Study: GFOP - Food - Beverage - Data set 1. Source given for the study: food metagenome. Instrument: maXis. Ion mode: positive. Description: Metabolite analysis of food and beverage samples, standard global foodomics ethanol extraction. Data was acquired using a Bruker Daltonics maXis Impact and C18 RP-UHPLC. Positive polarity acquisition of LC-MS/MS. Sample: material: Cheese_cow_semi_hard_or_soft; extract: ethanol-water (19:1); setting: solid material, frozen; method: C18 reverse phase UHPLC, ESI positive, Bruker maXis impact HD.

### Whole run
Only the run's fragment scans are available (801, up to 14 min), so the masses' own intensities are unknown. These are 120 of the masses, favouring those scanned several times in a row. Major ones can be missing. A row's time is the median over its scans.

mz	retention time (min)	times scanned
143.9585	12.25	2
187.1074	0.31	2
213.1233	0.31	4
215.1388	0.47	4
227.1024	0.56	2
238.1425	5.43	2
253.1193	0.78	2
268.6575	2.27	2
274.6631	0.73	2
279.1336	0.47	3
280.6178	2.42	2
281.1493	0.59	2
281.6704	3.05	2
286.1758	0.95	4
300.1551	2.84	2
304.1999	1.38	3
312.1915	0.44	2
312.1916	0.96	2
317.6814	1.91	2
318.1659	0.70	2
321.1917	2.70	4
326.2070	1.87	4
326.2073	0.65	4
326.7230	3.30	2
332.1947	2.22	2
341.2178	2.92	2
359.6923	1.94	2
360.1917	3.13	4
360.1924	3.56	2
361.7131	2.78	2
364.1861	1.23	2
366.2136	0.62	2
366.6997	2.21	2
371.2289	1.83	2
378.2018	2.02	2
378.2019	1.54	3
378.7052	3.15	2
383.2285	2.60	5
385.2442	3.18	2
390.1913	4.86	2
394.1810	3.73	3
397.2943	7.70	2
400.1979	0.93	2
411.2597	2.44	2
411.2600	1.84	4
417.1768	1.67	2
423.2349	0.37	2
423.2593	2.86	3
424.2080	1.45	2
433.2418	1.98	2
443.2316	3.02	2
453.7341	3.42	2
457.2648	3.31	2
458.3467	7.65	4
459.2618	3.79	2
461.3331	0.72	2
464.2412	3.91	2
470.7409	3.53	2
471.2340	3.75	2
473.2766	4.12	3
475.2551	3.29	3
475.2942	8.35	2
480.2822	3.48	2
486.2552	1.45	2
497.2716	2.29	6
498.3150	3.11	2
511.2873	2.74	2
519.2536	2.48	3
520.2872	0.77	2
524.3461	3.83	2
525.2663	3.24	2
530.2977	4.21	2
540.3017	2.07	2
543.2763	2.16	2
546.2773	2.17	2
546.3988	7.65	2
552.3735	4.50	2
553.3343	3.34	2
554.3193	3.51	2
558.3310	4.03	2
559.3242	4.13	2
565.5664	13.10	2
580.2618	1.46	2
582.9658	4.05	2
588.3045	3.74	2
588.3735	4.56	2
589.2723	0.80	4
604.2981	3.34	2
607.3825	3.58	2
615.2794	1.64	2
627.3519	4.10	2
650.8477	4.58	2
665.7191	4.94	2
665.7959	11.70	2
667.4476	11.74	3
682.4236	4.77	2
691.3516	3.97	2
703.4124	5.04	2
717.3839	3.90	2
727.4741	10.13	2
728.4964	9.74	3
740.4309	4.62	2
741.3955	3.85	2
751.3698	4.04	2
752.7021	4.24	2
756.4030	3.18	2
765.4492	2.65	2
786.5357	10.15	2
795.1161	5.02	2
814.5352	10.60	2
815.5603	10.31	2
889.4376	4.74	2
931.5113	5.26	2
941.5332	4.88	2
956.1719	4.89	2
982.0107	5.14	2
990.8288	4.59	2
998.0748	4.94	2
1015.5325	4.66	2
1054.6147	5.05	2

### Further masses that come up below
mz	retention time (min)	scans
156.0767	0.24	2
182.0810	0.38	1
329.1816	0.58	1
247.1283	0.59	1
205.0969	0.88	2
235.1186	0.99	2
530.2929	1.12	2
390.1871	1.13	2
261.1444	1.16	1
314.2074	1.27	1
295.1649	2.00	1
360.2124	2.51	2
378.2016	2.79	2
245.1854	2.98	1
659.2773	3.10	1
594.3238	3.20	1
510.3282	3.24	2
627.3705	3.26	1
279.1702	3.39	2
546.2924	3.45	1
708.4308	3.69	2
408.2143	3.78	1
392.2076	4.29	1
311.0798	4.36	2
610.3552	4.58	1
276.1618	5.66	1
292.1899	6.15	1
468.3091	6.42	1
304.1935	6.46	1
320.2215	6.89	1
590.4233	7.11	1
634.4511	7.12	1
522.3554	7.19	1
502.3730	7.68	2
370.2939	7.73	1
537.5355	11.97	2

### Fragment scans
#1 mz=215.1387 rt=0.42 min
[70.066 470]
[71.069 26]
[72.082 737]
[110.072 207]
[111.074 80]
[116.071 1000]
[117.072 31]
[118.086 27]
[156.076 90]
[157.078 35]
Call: C10H18N2O3, seen as [M+H]+. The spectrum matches Valylproline, CC(C)C(N)C(=O)N1CCCC1C(=O)O (MSI level 2).
Peak formulas, by exact mass:
  116.071 = C5H10NO2+ (*N1CCCC1C(=O)O)
  118.086 = C5H12NO2+ loss of C5H7NO

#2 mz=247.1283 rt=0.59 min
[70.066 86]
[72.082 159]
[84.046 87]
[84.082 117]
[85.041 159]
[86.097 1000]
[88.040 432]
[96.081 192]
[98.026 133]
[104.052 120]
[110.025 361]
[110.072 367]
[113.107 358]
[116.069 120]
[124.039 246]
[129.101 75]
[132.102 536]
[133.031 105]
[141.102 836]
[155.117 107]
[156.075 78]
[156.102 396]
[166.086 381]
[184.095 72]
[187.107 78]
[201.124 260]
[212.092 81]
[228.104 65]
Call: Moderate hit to aspartylleucine, CC(C)CC(NC(=O)C(N)CC(=O)O)C(=O)O; C10H18N2O5 as [M+H]+. The formula is firmer than the structure.
Peak formulas, by exact mass:
  86.097 = C5H12N+
  88.040 = C3H6NO2+
  113.107 = C6H13N2+
  124.039 = C6H6NO2+
  132.102 = C6H14NO2+
  141.102 = C7H13N2O+
  155.117 = C8H15N2O+ loss of C2H4O4
  156.102 = C8H14NO2+ loss of C2H5NO3
  166.086 = C9H12NO2+
  187.107 = C8H15N2O3+ loss of C2H4O2
  201.124 = C9H17N2O3+ loss of CH2O2
  212.092 = C10H14NO4+ loss of H2O + NH3

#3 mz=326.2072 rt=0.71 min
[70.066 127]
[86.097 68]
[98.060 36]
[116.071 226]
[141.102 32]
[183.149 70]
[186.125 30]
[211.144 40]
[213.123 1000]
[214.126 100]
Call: [M+H]+ of C16H27N3O4; a weak lead is Ile-Pro-Pro, CCC(C)C(N)C(=O)N1CCCC1C(=O)N1CCCC1C(=O)O or something close to it. Confidence 0.52.
Peak formulas, by exact mass:
  86.097 = C5H12N+
  116.071 = C5H10NO2+
  183.149 = C10H19N2O+
  213.123 = C10H17N2O3+
Ranked candidates for C16H27N3O4 [M+H]+:
  Ile-Pro-Pro, CCC(C)C(N)C(=O)N1CCCC1C(=O)N1CCCC1C(=O)O, p=0.34
  Leu-Pro-Pro, CC(C)CC(N)C(=O)N1CCCC1C(=O)N1CCCC1C(=O)O, p=0.30
  not listed, p=0.36

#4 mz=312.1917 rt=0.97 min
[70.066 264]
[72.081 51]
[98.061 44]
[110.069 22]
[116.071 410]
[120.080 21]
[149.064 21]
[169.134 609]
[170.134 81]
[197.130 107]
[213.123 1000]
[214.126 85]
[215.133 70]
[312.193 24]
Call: Formula C15H25N3O4, ion [M+H]+. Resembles Val-pro-pro (CC(C)C(N)C(=O)N1CCCC1C(=O)N1CCCC1C(=O)O) but not peak for peak; possibly an isomer.
Peak formulas, by exact mass:
  72.081 = C4H10N+
  116.071 = C5H10NO2+
  169.134 = C9H17N2O+
  213.123 = C10H17N2O3+ loss of C5H9NO
  312.193 = C15H26N3O4+ precursor

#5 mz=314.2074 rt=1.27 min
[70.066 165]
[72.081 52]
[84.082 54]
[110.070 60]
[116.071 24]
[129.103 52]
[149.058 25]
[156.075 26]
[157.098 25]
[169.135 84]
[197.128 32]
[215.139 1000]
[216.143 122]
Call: [M+H]+ of C15H27N3O4; a weak lead is Pro-Val-Val, CC(C)C(NC(=O)C(NC(=O)C1CCCN1)C(C)C)C(=O)O or something close to it. This scan alone may not settle the call. Confidence 0.59.
Peak formulas, by exact mass:
  72.081 = C4H10N+
  110.070 = C5H8N3+
  215.139 = C10H19N2O3+ loss of C5H9NO

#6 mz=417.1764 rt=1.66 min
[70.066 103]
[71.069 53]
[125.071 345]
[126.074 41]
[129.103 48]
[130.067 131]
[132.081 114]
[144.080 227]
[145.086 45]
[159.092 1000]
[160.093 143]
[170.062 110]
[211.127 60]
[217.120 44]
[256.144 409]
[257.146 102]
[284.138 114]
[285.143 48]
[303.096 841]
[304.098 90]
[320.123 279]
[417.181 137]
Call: Likely O=C(O)CC(NC(=O)C(Cc1c[nH]c2ccccc12)NC(=O)C1CCCN1)C(=O)O or a close isomer (C20H24N4O6, [M+H]+). Confidence 0.75.
Peak formulas, by exact mass:
  70.066 = C4H8N+
  125.071 = C6H9N2O+
  129.103 = C6H13N2O+
  132.081 = C9H10N+
  144.080 = C10H10N+
  159.092 = C10H11N2+
  256.144 = C15H18N3O+
  284.138 = C16H18N3O2+
  303.096 = C15H15N2O5+
  320.123 = C15H18N3O5+ loss of C5H7NO
  417.181 = C20H25N4O6+ precursor

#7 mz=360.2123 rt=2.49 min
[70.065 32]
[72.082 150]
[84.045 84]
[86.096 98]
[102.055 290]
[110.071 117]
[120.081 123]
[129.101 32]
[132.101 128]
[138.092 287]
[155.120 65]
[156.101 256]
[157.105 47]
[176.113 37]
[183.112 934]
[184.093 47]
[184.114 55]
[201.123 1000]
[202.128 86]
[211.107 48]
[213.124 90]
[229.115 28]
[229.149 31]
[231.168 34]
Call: [M+H]+ of C16H29N3O6; a weak lead is Glu-Val-Leu, CC(C)CC(NC(=O)C(NC(=O)C(N)CCC(=O)O)C(C)C)C(=O)O or something close to it. Confidence 0.52.
Peak formulas, by exact mass:
  86.096 = C5H12N+
  102.055 = C4H8NO2+
  110.071 = C5H8N3+
  132.101 = C6H14NO2+
  138.092 = C8H12NO+
  156.101 = C8H14NO2+
  183.112 = C9H15N2O2+
  184.093 = C4H14N3O5+
  201.123 = C9H17N2O3+
  211.107 = C10H15N2O3+
Ranked candidates for C16H29N3O6 [M+H]+:
  Glu-Val-Leu, CC(C)CC(NC(=O)C(NC(=O)C(N)CCC(=O)O)C(C)C)C(=O)O, p=0.32
  Glu-Val-Ile, CCC(C)C(NC(=O)C(NC(=O)C(N)CCC(=O)O)C(C)C)C(=O)O, p=0.11
  not listed, p=0.57

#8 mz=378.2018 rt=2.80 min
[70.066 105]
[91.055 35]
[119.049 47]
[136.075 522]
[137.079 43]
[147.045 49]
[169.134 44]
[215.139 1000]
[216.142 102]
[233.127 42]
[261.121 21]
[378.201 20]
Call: [M+H]+ of C19H27N3O5; a weak lead is Tyr-Pro-Val, CC(C)C(NC(=O)C1CCCN1C(=O)C(N)Cc1ccc(O)cc1)C(=O)O or something close to it. Confidence 0.64. Likely class: Carboxylic acids and derivatives.
Peak formulas, by exact mass:
  70.066 = C4H8N+
  119.049 = C8H7O+
  136.075 = C8H10NO+
  169.134 = C9H17N2O+
  215.139 = C10H19N2O3+
  378.201 = C19H28N3O5+ precursor

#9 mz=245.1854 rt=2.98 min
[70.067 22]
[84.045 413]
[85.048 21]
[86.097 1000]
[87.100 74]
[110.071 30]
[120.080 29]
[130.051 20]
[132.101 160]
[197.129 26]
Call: Likely Leucylleucine, CC(C)CC(N)C(=O)NC(CC(C)C)C(=O)O or a close isomer (C12H24N2O3, [M+H]+). Confidence 0.79.
Peak formulas, by exact mass:
  84.045 = C4H6NO+
  86.097 = C5H12N+
  132.101 = C6H14NO2+
Ranked candidates for C12H24N2O3 [M+H]+:
  Leucylleucine, CC(C)CC(N)C(=O)NC(CC(C)C)C(=O)O, p=0.22
  H-Leu-Ile-OH, CCC(C)C(NC(=O)C(N)CC(C)C)C(=O)O, p=0.11
  H-Ile-Leu-OH, CCC(C)C(N)C(=O)NC(CC(C)C)C(=O)O, p=0.06
  Isoleucylisoleucine, CCC(C)C(N)C(=O)NC(C(=O)O)C(C)CC, p=0.03
  not listed, p=0.58

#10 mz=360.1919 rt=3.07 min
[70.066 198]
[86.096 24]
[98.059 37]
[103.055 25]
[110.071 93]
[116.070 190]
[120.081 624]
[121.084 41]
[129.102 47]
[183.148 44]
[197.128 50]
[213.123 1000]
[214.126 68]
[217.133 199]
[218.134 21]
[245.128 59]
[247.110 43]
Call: Likely Phe-Pro-Pro, NC(Cc1ccccc1)C(=O)N1CCCC1C(=O)N1CCCC1C(=O)O or a close isomer (C19H25N3O4, [M+H]+). Confidence 0.74.
Peak formulas, by exact mass:
  110.071 = C5H8N3+
  116.070 = C5H10NO2+
  129.102 = C6H13N2O+
  183.148 = C10H19N2O+
  197.128 = C10H17N2O2+
  213.123 = C10H17N2O3+
  217.133 = C13H17N2O+
  245.128 = C14H17N2O2+

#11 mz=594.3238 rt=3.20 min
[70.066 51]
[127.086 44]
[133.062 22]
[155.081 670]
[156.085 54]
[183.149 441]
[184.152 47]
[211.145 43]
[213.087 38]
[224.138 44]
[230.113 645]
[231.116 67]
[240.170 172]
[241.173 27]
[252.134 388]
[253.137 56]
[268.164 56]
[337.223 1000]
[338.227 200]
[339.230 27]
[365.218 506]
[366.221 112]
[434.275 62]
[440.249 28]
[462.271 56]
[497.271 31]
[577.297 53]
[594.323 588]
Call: [M+H]+ of C27H43N7O8; a weak lead is CCC(C)C(NC(=O)C1CCCN1C(=O)CNC(=O)C1CCCN1)C(=O)N1CCCC1C(=O)NC(CC(N)=O)C(=O)O or something close to it. Confidence 0.69.
Peak formulas, by exact mass:
  127.086 = C6H11N2O+
  155.081 = C7H11N2O2+
  183.149 = C10H19N2O+
  224.138 = C11H18N3O2+
  230.113 = C9H16N3O4+
  240.170 = C12H22N3O2+
  252.134 = C12H18N3O3+
  268.164 = C13H22N3O3+
  462.271 = C23H36N5O5+
  577.297 = C27H41N6O8+ loss of NH3
  594.323 = C27H44N7O8+ precursor

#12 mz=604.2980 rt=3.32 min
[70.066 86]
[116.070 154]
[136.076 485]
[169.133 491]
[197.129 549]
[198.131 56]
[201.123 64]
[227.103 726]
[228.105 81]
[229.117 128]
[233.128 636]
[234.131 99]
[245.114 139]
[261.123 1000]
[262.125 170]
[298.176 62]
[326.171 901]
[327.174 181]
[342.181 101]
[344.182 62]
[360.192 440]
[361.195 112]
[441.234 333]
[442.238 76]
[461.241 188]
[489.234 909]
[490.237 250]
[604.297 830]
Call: Likely beta-casochemotide-1, CC(C)C(NC(=O)C1CCCN1C(=O)C(N)Cc1ccc(O)cc1)C(=O)NC(CCC(=O)O)C(=O)N1CCCC1C(=O)O or a close isomer (C29H41N5O9, [M+H]+). Confidence 0.74.
Peak formulas, by exact mass:
  70.066 = C4H8N+
  116.070 = C5H10NO2+
  136.076 = C8H10NO+
  169.133 = C9H17N2O+
  197.129 = C10H17N2O2+
  201.123 = C9H17N2O3+
  227.103 = C10H15N2O4+
  229.117 = C10H17N2O4+
  233.128 = C13H17N2O2+
  261.123 = C14H17N2O3+
  298.176 = C14H24N3O4+
  326.171 = C15H24N3O5+
  342.181 = C19H24N3O3+
  344.182 = C15H26N3O6+
  360.192 = C19H26N3O4+
  441.234 = C20H33N4O7+
  489.234 = C24H33N4O7+
  604.297 = C29H42N5O9+ precursor

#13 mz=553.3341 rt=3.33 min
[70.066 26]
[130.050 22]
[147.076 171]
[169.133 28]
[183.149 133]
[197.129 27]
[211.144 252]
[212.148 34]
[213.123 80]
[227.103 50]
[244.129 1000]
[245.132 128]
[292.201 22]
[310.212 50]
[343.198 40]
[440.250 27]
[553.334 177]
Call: [M+H]+ of C26H44N6O7; a weak lead is CC(C)CC(N)C(=O)N1CCCC1C(=O)NC(C(=O)N1CCCC1C(=O)NC(CCC(N)=O)C(=O)O)C(C)C or something close to it. Confidence 0.54.
Peak formulas, by exact mass:
  147.076 = C5H11N2O3+
  183.149 = C10H19N2O+
  211.144 = C11H19N2O2+
  213.123 = C10H17N2O3+
  227.103 = C10H15N2O4+
  244.129 = C10H18N3O4+
  310.212 = C16H28N3O3+
  553.334 = C26H45N6O7+ precursor

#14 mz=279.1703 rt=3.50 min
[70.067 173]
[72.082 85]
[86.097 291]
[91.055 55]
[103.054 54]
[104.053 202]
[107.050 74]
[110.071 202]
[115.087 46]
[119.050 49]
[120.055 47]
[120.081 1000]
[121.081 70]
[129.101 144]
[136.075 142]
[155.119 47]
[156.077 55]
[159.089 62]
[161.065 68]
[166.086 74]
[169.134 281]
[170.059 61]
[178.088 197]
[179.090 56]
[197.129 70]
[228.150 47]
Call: [M+H]+ of C15H22N2O3; a weak lead is Phenylalanylisoleucine, CCC(C)C(NC(=O)C(N)Cc1ccccc1)C(=O)O or something close to it. Confidence 0.61.
Peak formulas, by exact mass:
  86.097 = C5H12N+
  91.055 = C7H7+
  103.054 = C8H7+
  115.087 = C5H11N2O+
  119.050 = C8H7O+
  136.075 = C8H10NO+
  166.086 = C9H12NO2+
  169.134 = C9H17N2O+
  197.129 = C10H17N2O2+ loss of C5H6O

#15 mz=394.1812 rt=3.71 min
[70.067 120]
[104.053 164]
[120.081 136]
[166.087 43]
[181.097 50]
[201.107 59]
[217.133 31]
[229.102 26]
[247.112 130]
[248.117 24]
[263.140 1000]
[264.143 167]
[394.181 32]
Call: Likely Met-Pro-Phe, CSCCC(N)C(=O)N1CCCC1C(=O)NC(Cc1ccccc1)C(=O)O or a close isomer (C19H27N3O4S, [M+H]+). Confidence 0.73.
Peak formulas, by exact mass:
  104.053 = C4H10NS+
  166.087 = C9H12NO2+
  181.097 = C9H13N2O2+
  247.112 = C18H15O+
  263.140 = C14H19N2O3+
  394.181 = C19H28N3O4S+ precursor

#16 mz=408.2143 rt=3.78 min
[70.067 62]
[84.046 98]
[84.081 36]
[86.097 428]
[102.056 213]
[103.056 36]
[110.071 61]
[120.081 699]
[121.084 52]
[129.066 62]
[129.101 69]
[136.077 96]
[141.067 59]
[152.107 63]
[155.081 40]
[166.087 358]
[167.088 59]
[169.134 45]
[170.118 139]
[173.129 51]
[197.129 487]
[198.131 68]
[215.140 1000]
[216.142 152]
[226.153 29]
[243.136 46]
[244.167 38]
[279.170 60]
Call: [M+H]+ of C20H29N3O6; a weak lead is Glu-Ile-Phe, CCC(C)C(NC(=O)C(N)CCC(=O)O)C(=O)NC(Cc1ccccc1)C(=O)O or something close to it. Confidence 0.53.
Peak formulas, by exact mass:
  86.097 = C5H12N+
  102.056 = C4H8NO2+
  110.071 = C5H8N3+
  129.066 = C5H9N2O2+
  129.101 = C6H13N2O+
  152.107 = C9H14NO+
  166.087 = C9H12NO2+
  170.118 = C9H16NO2+
  173.129 = C8H17N2O2+
  197.129 = C10H17N2O2+
  215.140 = C10H19N2O3+
  279.170 = C15H23N2O3+

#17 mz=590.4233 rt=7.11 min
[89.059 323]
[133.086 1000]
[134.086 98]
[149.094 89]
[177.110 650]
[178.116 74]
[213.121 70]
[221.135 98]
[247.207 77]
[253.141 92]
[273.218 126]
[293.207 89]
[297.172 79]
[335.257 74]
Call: [M+NH4]+ of C31H56O9; best candidate, uncertain: CCCCCCCCCc1ccc(OCCOCCOCCOCCOCCOCCOCCOCCO)cc1. This scan alone may not settle the call. Confidence 0.65.
Ranked candidates for C31H56O9 [M+NH4]+:
  CCCCCCCCCc1ccc(OCCOCCOCCOCCOCCOCCOCCOCCO)cc1, p=0.65
  not listed, p=0.35

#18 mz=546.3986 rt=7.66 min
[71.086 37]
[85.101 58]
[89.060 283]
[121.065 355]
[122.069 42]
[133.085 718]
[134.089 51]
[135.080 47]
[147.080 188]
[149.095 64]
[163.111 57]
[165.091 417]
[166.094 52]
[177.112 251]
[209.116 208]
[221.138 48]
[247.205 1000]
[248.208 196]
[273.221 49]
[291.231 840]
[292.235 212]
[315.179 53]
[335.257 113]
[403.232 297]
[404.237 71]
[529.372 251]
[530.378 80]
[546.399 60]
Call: [M+NH4]+ of C29H52O8; a weak lead is CCCCCCCCCc1ccc(OCCOCCOCCOCCOCCOCCOCCO)cc1 or something close to it. Confidence 0.52.
Peak formulas, by exact mass:
  85.101 = C6H13+
  121.065 = C8H9O+
  135.080 = C9H11O+
  147.080 = C10H11O+
  149.095 = C10H13O+
  163.111 = C11H15O+
  165.091 = C10H13O2+
  209.116 = C12H17O3+
  247.205 = C17H27O+
  273.221 = C19H29O+
  291.231 = C19H31O2+
  315.179 = C16H27O6+
  403.232 = C20H35O8+
  529.372 = C29H53O8+ loss of NH3
  546.399 = C29H56NO8+ precursor
Ranked candidates for C29H52O8 [M+NH4]+:
  CCCCCCCCCc1ccc(OCCOCCOCCOCCOCCOCCOCCO)cc1, p=0.22
  CCCCCCC(C)(C)c1ccc(OCCOCCOCCOCCOCCOCCOCCO)cc1, p=0.18
  not listed, p=0.60

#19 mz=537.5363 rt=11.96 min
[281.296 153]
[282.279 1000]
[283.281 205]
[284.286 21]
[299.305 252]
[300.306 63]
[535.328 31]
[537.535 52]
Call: [M+H]+ of C34H68N2O2; a weak lead is N-[2-(hexadecanoylamino)ethyl]hexadecanamide, CCCCCCCCCCCCCCCC(=O)NCCNC(=O)CCCCCCCCCCCCCCC or something close to it. Confidence 0.68. Likely class: Fatty Acyls.
Peak formulas, by exact mass:
  281.296 = C18H37N2+
  282.279 = C18H36NO+
  299.305 = C18H39N2O+
  537.535 = C34H69N2O2+ precursor

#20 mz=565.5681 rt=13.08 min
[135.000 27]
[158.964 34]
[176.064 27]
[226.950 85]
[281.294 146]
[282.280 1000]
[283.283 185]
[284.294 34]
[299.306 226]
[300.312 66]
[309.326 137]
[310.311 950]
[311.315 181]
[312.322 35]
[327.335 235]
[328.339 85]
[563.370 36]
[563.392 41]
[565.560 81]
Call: [M+H]+ of C36H72N2O2; a weak lead is N-[2-(hexadecanoylamino)ethyl]octadecanamide, CCCCCCCCCCCCCCCCCC(=O)NCCNC(=O)CCCCCCCCCCCCCCC or something close to it. Confidence 0.63.
Peak formulas, by exact mass:
  281.294 = C18H37N2+
  282.280 = C18H36NO+
  299.306 = C18H39N2O+
  309.326 = C20H41N2+
  310.311 = C20H40NO+
  565.560 = C36H73N2O2+ precursor

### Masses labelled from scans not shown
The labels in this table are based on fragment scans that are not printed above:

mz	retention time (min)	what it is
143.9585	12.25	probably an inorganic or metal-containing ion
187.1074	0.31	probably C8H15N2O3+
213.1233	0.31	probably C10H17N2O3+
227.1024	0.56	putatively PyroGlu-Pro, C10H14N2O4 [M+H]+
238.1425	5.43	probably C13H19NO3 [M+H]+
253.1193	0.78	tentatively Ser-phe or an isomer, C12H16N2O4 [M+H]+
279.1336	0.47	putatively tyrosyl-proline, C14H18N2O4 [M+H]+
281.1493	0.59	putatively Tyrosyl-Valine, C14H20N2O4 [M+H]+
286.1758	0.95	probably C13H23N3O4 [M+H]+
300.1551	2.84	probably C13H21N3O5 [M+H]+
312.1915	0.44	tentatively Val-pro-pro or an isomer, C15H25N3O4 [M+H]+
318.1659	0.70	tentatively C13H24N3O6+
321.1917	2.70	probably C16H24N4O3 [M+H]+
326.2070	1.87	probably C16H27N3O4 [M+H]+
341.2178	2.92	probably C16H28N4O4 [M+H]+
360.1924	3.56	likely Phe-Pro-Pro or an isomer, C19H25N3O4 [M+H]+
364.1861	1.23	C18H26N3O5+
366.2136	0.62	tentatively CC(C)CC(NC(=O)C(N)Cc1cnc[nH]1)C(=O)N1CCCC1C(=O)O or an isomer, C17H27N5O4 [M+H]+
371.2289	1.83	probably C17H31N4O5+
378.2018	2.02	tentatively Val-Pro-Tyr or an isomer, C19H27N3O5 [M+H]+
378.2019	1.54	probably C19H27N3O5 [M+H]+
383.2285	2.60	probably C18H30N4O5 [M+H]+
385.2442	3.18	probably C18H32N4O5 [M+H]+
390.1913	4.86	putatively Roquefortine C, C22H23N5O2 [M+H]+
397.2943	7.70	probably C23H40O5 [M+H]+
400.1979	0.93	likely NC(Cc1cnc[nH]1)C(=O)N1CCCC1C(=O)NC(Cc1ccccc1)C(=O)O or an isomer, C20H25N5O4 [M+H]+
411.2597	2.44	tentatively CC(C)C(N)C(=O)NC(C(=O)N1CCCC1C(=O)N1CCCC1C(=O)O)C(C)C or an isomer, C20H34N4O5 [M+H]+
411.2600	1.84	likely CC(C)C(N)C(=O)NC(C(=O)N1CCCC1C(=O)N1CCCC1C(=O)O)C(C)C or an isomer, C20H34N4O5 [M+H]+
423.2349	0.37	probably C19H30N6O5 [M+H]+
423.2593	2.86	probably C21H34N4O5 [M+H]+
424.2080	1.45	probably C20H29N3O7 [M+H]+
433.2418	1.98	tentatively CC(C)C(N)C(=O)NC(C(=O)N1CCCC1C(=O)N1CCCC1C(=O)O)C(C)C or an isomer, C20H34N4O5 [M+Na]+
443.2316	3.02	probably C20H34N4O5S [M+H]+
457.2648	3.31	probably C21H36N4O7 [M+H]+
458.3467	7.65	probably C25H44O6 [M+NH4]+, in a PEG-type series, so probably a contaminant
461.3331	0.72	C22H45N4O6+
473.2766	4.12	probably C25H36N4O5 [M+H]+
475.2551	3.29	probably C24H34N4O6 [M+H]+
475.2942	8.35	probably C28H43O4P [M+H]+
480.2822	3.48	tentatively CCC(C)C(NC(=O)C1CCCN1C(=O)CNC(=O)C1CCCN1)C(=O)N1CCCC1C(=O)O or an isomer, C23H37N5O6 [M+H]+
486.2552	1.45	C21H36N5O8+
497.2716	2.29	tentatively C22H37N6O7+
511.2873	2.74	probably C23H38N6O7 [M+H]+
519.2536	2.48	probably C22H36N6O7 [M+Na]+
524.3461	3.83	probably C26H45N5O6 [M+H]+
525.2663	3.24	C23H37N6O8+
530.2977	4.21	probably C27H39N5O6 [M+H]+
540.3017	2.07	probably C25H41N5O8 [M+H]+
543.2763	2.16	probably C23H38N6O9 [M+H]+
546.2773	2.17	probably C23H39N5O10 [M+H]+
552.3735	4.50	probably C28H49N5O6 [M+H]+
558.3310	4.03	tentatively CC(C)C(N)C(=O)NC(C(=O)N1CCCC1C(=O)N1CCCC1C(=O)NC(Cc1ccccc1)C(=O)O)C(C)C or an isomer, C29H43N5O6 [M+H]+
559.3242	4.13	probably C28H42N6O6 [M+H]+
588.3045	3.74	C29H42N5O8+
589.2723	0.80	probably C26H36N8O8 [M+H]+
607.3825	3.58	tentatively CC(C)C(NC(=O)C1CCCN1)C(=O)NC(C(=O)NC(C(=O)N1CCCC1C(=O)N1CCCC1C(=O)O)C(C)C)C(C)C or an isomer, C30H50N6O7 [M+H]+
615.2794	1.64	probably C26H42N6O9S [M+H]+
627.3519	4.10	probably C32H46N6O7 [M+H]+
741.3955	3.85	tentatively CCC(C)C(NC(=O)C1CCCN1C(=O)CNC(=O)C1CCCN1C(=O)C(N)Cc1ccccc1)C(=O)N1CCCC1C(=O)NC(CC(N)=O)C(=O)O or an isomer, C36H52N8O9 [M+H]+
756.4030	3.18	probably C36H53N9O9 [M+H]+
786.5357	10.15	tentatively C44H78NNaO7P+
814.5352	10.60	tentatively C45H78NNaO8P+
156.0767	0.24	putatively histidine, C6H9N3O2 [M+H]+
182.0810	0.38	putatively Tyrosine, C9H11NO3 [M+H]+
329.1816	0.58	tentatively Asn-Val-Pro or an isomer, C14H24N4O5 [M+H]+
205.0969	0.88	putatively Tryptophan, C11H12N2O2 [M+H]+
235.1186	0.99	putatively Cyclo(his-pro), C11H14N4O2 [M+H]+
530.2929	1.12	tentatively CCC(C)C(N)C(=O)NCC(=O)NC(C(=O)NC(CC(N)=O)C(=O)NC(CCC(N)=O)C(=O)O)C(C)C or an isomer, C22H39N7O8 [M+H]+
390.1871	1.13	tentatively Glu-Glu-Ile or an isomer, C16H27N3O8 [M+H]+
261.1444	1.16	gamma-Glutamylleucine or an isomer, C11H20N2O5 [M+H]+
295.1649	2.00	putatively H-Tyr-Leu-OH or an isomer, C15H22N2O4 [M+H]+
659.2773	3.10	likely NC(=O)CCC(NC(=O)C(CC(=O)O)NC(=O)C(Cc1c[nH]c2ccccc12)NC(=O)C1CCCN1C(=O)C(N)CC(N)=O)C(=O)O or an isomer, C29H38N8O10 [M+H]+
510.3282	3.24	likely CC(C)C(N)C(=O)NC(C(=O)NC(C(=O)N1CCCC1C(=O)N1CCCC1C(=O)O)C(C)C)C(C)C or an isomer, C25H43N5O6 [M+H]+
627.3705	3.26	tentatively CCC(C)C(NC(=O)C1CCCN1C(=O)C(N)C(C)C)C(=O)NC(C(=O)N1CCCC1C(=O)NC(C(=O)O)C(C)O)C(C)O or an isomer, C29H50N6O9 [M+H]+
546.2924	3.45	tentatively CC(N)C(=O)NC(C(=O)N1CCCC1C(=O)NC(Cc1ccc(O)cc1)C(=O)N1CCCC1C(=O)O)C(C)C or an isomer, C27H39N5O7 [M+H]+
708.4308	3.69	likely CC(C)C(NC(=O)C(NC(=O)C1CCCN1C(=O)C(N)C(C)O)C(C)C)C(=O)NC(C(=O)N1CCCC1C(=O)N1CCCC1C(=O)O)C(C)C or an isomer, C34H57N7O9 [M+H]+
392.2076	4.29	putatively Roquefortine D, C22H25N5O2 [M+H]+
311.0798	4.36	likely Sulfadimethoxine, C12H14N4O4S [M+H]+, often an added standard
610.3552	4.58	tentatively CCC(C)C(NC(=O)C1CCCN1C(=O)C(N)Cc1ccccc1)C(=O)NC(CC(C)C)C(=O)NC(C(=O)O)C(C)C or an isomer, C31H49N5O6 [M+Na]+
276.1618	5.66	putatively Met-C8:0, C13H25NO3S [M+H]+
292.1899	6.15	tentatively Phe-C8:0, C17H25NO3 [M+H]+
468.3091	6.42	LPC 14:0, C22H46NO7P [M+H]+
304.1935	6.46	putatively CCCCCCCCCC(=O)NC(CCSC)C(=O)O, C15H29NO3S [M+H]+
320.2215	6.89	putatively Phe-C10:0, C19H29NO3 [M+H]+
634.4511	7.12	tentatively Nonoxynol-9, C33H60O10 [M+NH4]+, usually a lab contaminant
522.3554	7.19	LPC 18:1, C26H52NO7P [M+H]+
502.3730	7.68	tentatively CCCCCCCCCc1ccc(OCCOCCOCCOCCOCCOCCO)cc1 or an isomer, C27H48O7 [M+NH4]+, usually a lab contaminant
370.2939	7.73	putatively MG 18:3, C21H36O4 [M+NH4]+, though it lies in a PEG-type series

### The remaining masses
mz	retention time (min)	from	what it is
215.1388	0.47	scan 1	putatively Valylproline, C10H18N2O3 [M+H]+
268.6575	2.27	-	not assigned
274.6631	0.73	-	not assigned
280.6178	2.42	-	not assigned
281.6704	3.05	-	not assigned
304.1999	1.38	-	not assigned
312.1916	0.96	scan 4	tentatively Val-pro-pro or an isomer, C15H25N3O4 [M+H]+
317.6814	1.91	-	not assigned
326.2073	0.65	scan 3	tentatively Ile-Pro-Pro or an isomer, C16H27N3O4 [M+H]+
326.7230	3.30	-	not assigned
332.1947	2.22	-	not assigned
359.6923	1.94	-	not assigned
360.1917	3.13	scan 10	likely Phe-Pro-Pro or an isomer, C19H25N3O4 [M+H]+
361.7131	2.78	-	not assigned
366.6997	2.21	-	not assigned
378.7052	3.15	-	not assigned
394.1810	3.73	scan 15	likely Met-Pro-Phe or an isomer, C19H27N3O4S [M+H]+
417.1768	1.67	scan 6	likely O=C(O)CC(NC(=O)C(Cc1c[nH]c2ccccc12)NC(=O)C1CCCN1)C(=O)O or an isomer, C20H24N4O6 [M+H]+
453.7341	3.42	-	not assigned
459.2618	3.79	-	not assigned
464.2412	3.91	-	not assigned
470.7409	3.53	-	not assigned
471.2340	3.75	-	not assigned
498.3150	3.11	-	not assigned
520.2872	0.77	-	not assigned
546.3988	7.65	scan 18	tentatively CCCCCCCCCc1ccc(OCCOCCOCCOCCOCCOCCOCCO)cc1 or an isomer, C29H52O8 [M+NH4]+, usually a lab contaminant
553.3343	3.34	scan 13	tentatively CC(C)CC(N)C(=O)N1CCCC1C(=O)NC(C(=O)N1CCCC1C(=O)NC(CCC(N)=O)C(=O)O)C(C)C or an isomer, C26H44N6O7 [M+H]+
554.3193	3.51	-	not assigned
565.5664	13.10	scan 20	tentatively N-[2-(hexadecanoylamino)ethyl]octadecanamide or an isomer, C36H72N2O2 [M+H]+, usually a lab contaminant
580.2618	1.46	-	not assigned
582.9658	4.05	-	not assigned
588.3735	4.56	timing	probably [M+H]+ of the molecule that gives 610.3552 (C31H49N5O6)
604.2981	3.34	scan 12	likely beta-casochemotide-1 or an isomer, C29H41N5O9 [M+H]+
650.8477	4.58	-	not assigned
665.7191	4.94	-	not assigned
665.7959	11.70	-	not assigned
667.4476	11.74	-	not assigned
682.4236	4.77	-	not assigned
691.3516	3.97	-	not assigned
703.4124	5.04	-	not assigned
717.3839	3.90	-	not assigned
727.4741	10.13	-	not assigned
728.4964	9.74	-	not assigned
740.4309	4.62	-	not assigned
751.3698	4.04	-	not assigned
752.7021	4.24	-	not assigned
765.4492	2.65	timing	probably [2M+H]+ of the molecule that gives 383.2285 (C18H30N4O5)
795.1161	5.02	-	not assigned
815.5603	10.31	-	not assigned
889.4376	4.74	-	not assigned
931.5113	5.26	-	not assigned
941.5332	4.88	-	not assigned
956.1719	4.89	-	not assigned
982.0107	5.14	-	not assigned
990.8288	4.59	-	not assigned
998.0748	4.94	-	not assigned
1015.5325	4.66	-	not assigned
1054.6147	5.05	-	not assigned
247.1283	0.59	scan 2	tentatively aspartylleucine or an isomer, C10H18N2O5 [M+H]+
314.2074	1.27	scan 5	tentatively Pro-Val-Val or an isomer, C15H27N3O4 [M+H]+
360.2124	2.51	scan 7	tentatively Glu-Val-Leu or an isomer, C16H29N3O6 [M+H]+
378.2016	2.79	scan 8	tentatively Tyr-Pro-Val or an isomer, C19H27N3O5 [M+H]+
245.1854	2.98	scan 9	likely Leucylleucine or an isomer, C12H24N2O3 [M+H]+
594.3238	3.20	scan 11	tentatively CCC(C)C(NC(=O)C1CCCN1C(=O)CNC(=O)C1CCCN1)C(=O)N1CCCC1C(=O)NC(CC(N)=O)C(=O)O or an isomer, C27H43N7O8 [M+H]+
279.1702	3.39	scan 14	tentatively Phenylalanylisoleucine or an isomer, C15H22N2O3 [M+H]+
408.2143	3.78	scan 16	tentatively Glu-Ile-Phe or an isomer, C20H29N3O6 [M+H]+
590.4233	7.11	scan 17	tentatively CCCCCCCCCc1ccc(OCCOCCOCCOCCOCCOCCOCCOCCO)cc1, C31H56O9 [M+NH4]+, usually a lab contaminant
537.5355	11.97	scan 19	tentatively N-[2-(hexadecanoylamino)ethyl]hexadecanamide or an isomer, C34H68N2O2 [M+H]+, usually a lab contaminant

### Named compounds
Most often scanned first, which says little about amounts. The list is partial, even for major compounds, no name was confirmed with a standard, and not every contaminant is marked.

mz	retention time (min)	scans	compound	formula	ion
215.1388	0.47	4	putatively Valylproline	C10H18N2O3	[M+H]+
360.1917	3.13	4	likely Phe-Pro-Pro or an isomer	C19H25N3O4	[M+H]+
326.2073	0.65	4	tentatively Ile-Pro-Pro or an isomer	C16H27N3O4	[M+H]+
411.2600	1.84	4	likely CC(C)C(N)C(=O)NC(C(=O)N1CCCC1C(=O)N1CCCC1C(=O)O)C(C)C or an isomer	C20H34N4O5	[M+H]+
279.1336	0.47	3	putatively tyrosyl-proline	C14H18N2O4	[M+H]+
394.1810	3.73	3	likely Met-Pro-Phe or an isomer	C19H27N3O4S	[M+H]+
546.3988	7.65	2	tentatively CCCCCCCCCc1ccc(OCCOCCOCCOCCOCCOCCOCCO)cc1 or an isomer, usually a lab contaminant	C29H52O8	[M+NH4]+
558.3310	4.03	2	tentatively CC(C)C(N)C(=O)NC(C(=O)N1CCCC1C(=O)N1CCCC1C(=O)NC(Cc1ccccc1)C(=O)O)C(C)C or an isomer	C29H43N5O6	[M+H]+
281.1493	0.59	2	putatively Tyrosyl-Valine	C14H20N2O4	[M+H]+
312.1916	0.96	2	tentatively Val-pro-pro or an isomer	C15H25N3O4	[M+H]+
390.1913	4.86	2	putatively Roquefortine C	C22H23N5O2	[M+H]+
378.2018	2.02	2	tentatively Val-Pro-Tyr or an isomer	C19H27N3O5	[M+H]+
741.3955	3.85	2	tentatively CCC(C)C(NC(=O)C1CCCN1C(=O)CNC(=O)C1CCCN1C(=O)C(N)Cc1ccccc1)C(=O)N1CCCC1C(=O)NC(CC(N)=O)C(=O)O or an isomer	C36H52N8O9	[M+H]+
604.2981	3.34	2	likely beta-casochemotide-1 or an isomer	C29H41N5O9	[M+H]+
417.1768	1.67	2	likely O=C(O)CC(NC(=O)C(Cc1c[nH]c2ccccc12)NC(=O)C1CCCN1)C(=O)O or an isomer	C20H24N4O6	[M+H]+
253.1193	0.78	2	tentatively Ser-phe or an isomer	C12H16N2O4	[M+H]+
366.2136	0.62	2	tentatively CC(C)CC(NC(=O)C(N)Cc1cnc[nH]1)C(=O)N1CCCC1C(=O)O or an isomer	C17H27N5O4	[M+H]+
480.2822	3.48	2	tentatively CCC(C)C(NC(=O)C1CCCN1C(=O)CNC(=O)C1CCCN1)C(=O)N1CCCC1C(=O)O or an isomer	C23H37N5O6	[M+H]+
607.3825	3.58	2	tentatively CC(C)C(NC(=O)C1CCCN1)C(=O)NC(C(=O)NC(C(=O)N1CCCC1C(=O)N1CCCC1C(=O)O)C(C)C)C(C)C or an isomer	C30H50N6O7	[M+H]+
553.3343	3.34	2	tentatively CC(C)CC(N)C(=O)N1CCCC1C(=O)NC(C(=O)N1CCCC1C(=O)NC(CCC(N)=O)C(=O)O)C(C)C or an isomer	C26H44N6O7	[M+H]+
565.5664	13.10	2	tentatively N-[2-(hexadecanoylamino)ethyl]octadecanamide or an isomer, usually a lab contaminant	C36H72N2O2	[M+H]+
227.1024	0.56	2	putatively PyroGlu-Pro	C10H14N2O4	[M+H]+
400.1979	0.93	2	likely NC(Cc1cnc[nH]1)C(=O)N1CCCC1C(=O)NC(Cc1ccccc1)C(=O)O or an isomer	C20H25N5O4	[M+H]+
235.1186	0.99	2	putatively Cyclo(his-pro)	C11H14N4O2	[M+H]+
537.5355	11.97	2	tentatively N-[2-(hexadecanoylamino)ethyl]hexadecanamide or an isomer, usually a lab contaminant	C34H68N2O2	[M+H]+
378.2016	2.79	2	tentatively Tyr-Pro-Val or an isomer	C19H27N3O5	[M+H]+
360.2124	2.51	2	tentatively Glu-Val-Leu or an isomer	C16H29N3O6	[M+H]+
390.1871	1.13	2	tentatively Glu-Glu-Ile or an isomer	C16H27N3O8	[M+H]+
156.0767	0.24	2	putatively histidine	C6H9N3O2	[M+H]+
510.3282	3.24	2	likely CC(C)C(N)C(=O)NC(C(=O)NC(C(=O)N1CCCC1C(=O)N1CCCC1C(=O)O)C(C)C)C(C)C or an isomer	C25H43N5O6	[M+H]+
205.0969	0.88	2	putatively Tryptophan	C11H12N2O2	[M+H]+
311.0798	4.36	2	likely Sulfadimethoxine, often an added standard	C12H14N4O4S	[M+H]+
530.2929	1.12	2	tentatively CCC(C)C(N)C(=O)NCC(=O)NC(C(=O)NC(CC(N)=O)C(=O)NC(CCC(N)=O)C(=O)O)C(C)C or an isomer	C22H39N7O8	[M+H]+
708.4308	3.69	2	likely CC(C)C(NC(=O)C(NC(=O)C1CCCN1C(=O)C(N)C(C)O)C(C)C)C(=O)NC(C(=O)N1CCCC1C(=O)N1CCCC1C(=O)O)C(C)C or an isomer	C34H57N7O9	[M+H]+
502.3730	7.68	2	tentatively CCCCCCCCCc1ccc(OCCOCCOCCOCCOCCOCCO)cc1 or an isomer, usually a lab contaminant	C27H48O7	[M+NH4]+
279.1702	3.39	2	tentatively Phenylalanylisoleucine or an isomer	C15H22N2O3	[M+H]+
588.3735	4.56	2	tentatively CCC(C)C(NC(=O)C1CCCN1C(=O)C(N)Cc1ccccc1)C(=O)NC(CC(C)C)C(=O)NC(C(=O)O)C(C)C or an isomer	C31H49N5O6	probably [M+H]+
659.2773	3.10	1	likely NC(=O)CCC(NC(=O)C(CC(=O)O)NC(=O)C(Cc1c[nH]c2ccccc12)NC(=O)C1CCCN1C(=O)C(N)CC(N)=O)C(=O)O or an isomer	C29H38N8O10	[M+H]+
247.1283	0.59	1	tentatively aspartylleucine or an isomer	C10H18N2O5	[M+H]+
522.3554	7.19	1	LPC 18:1	C26H52NO7P	[M+H]+
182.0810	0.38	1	putatively Tyrosine	C9H11NO3	[M+H]+
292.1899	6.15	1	tentatively Phe-C8:0	C17H25NO3	[M+H]+
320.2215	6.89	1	putatively Phe-C10:0	C19H29NO3	[M+H]+
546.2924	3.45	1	tentatively CC(N)C(=O)NC(C(=O)N1CCCC1C(=O)NC(Cc1ccc(O)cc1)C(=O)N1CCCC1C(=O)O)C(C)C or an isomer	C27H39N5O7	[M+H]+
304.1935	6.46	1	putatively CCCCCCCCCC(=O)NC(CCSC)C(=O)O	C15H29NO3S	[M+H]+
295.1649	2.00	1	putatively H-Tyr-Leu-OH or an isomer	C15H22N2O4	[M+H]+
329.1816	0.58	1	tentatively Asn-Val-Pro or an isomer	C14H24N4O5	[M+H]+
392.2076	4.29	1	putatively Roquefortine D	C22H25N5O2	[M+H]+
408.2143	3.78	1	tentatively Glu-Ile-Phe or an isomer	C20H29N3O6	[M+H]+
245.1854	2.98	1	likely Leucylleucine or an isomer	C12H24N2O3	[M+H]+
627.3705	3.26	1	tentatively CCC(C)C(NC(=O)C1CCCN1C(=O)C(N)C(C)C)C(=O)NC(C(=O)N1CCCC1C(=O)NC(C(=O)O)C(C)O)C(C)O or an isomer	C29H50N6O9	[M+H]+
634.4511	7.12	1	tentatively Nonoxynol-9, usually a lab contaminant	C33H60O10	[M+NH4]+
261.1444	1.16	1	gamma-Glutamylleucine or an isomer	C11H20N2O5	[M+H]+
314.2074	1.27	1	tentatively Pro-Val-Val or an isomer	C15H27N3O4	[M+H]+
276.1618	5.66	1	putatively Met-C8:0	C13H25NO3S	[M+H]+
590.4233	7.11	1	tentatively CCCCCCCCCc1ccc(OCCOCCOCCOCCOCCOCCOCCOCCO)cc1, usually a lab contaminant	C31H56O9	[M+NH4]+
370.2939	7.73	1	putatively MG 18:3	C21H36O4	[M+NH4]+
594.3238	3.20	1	tentatively CCC(C)C(NC(=O)C1CCCN1C(=O)CNC(=O)C1CCCN1)C(=O)N1CCCC1C(=O)NC(CC(N)=O)C(=O)O or an isomer	C27H43N7O8	[M+H]+
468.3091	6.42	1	LPC 14:0	C22H46NO7P	[M+H]+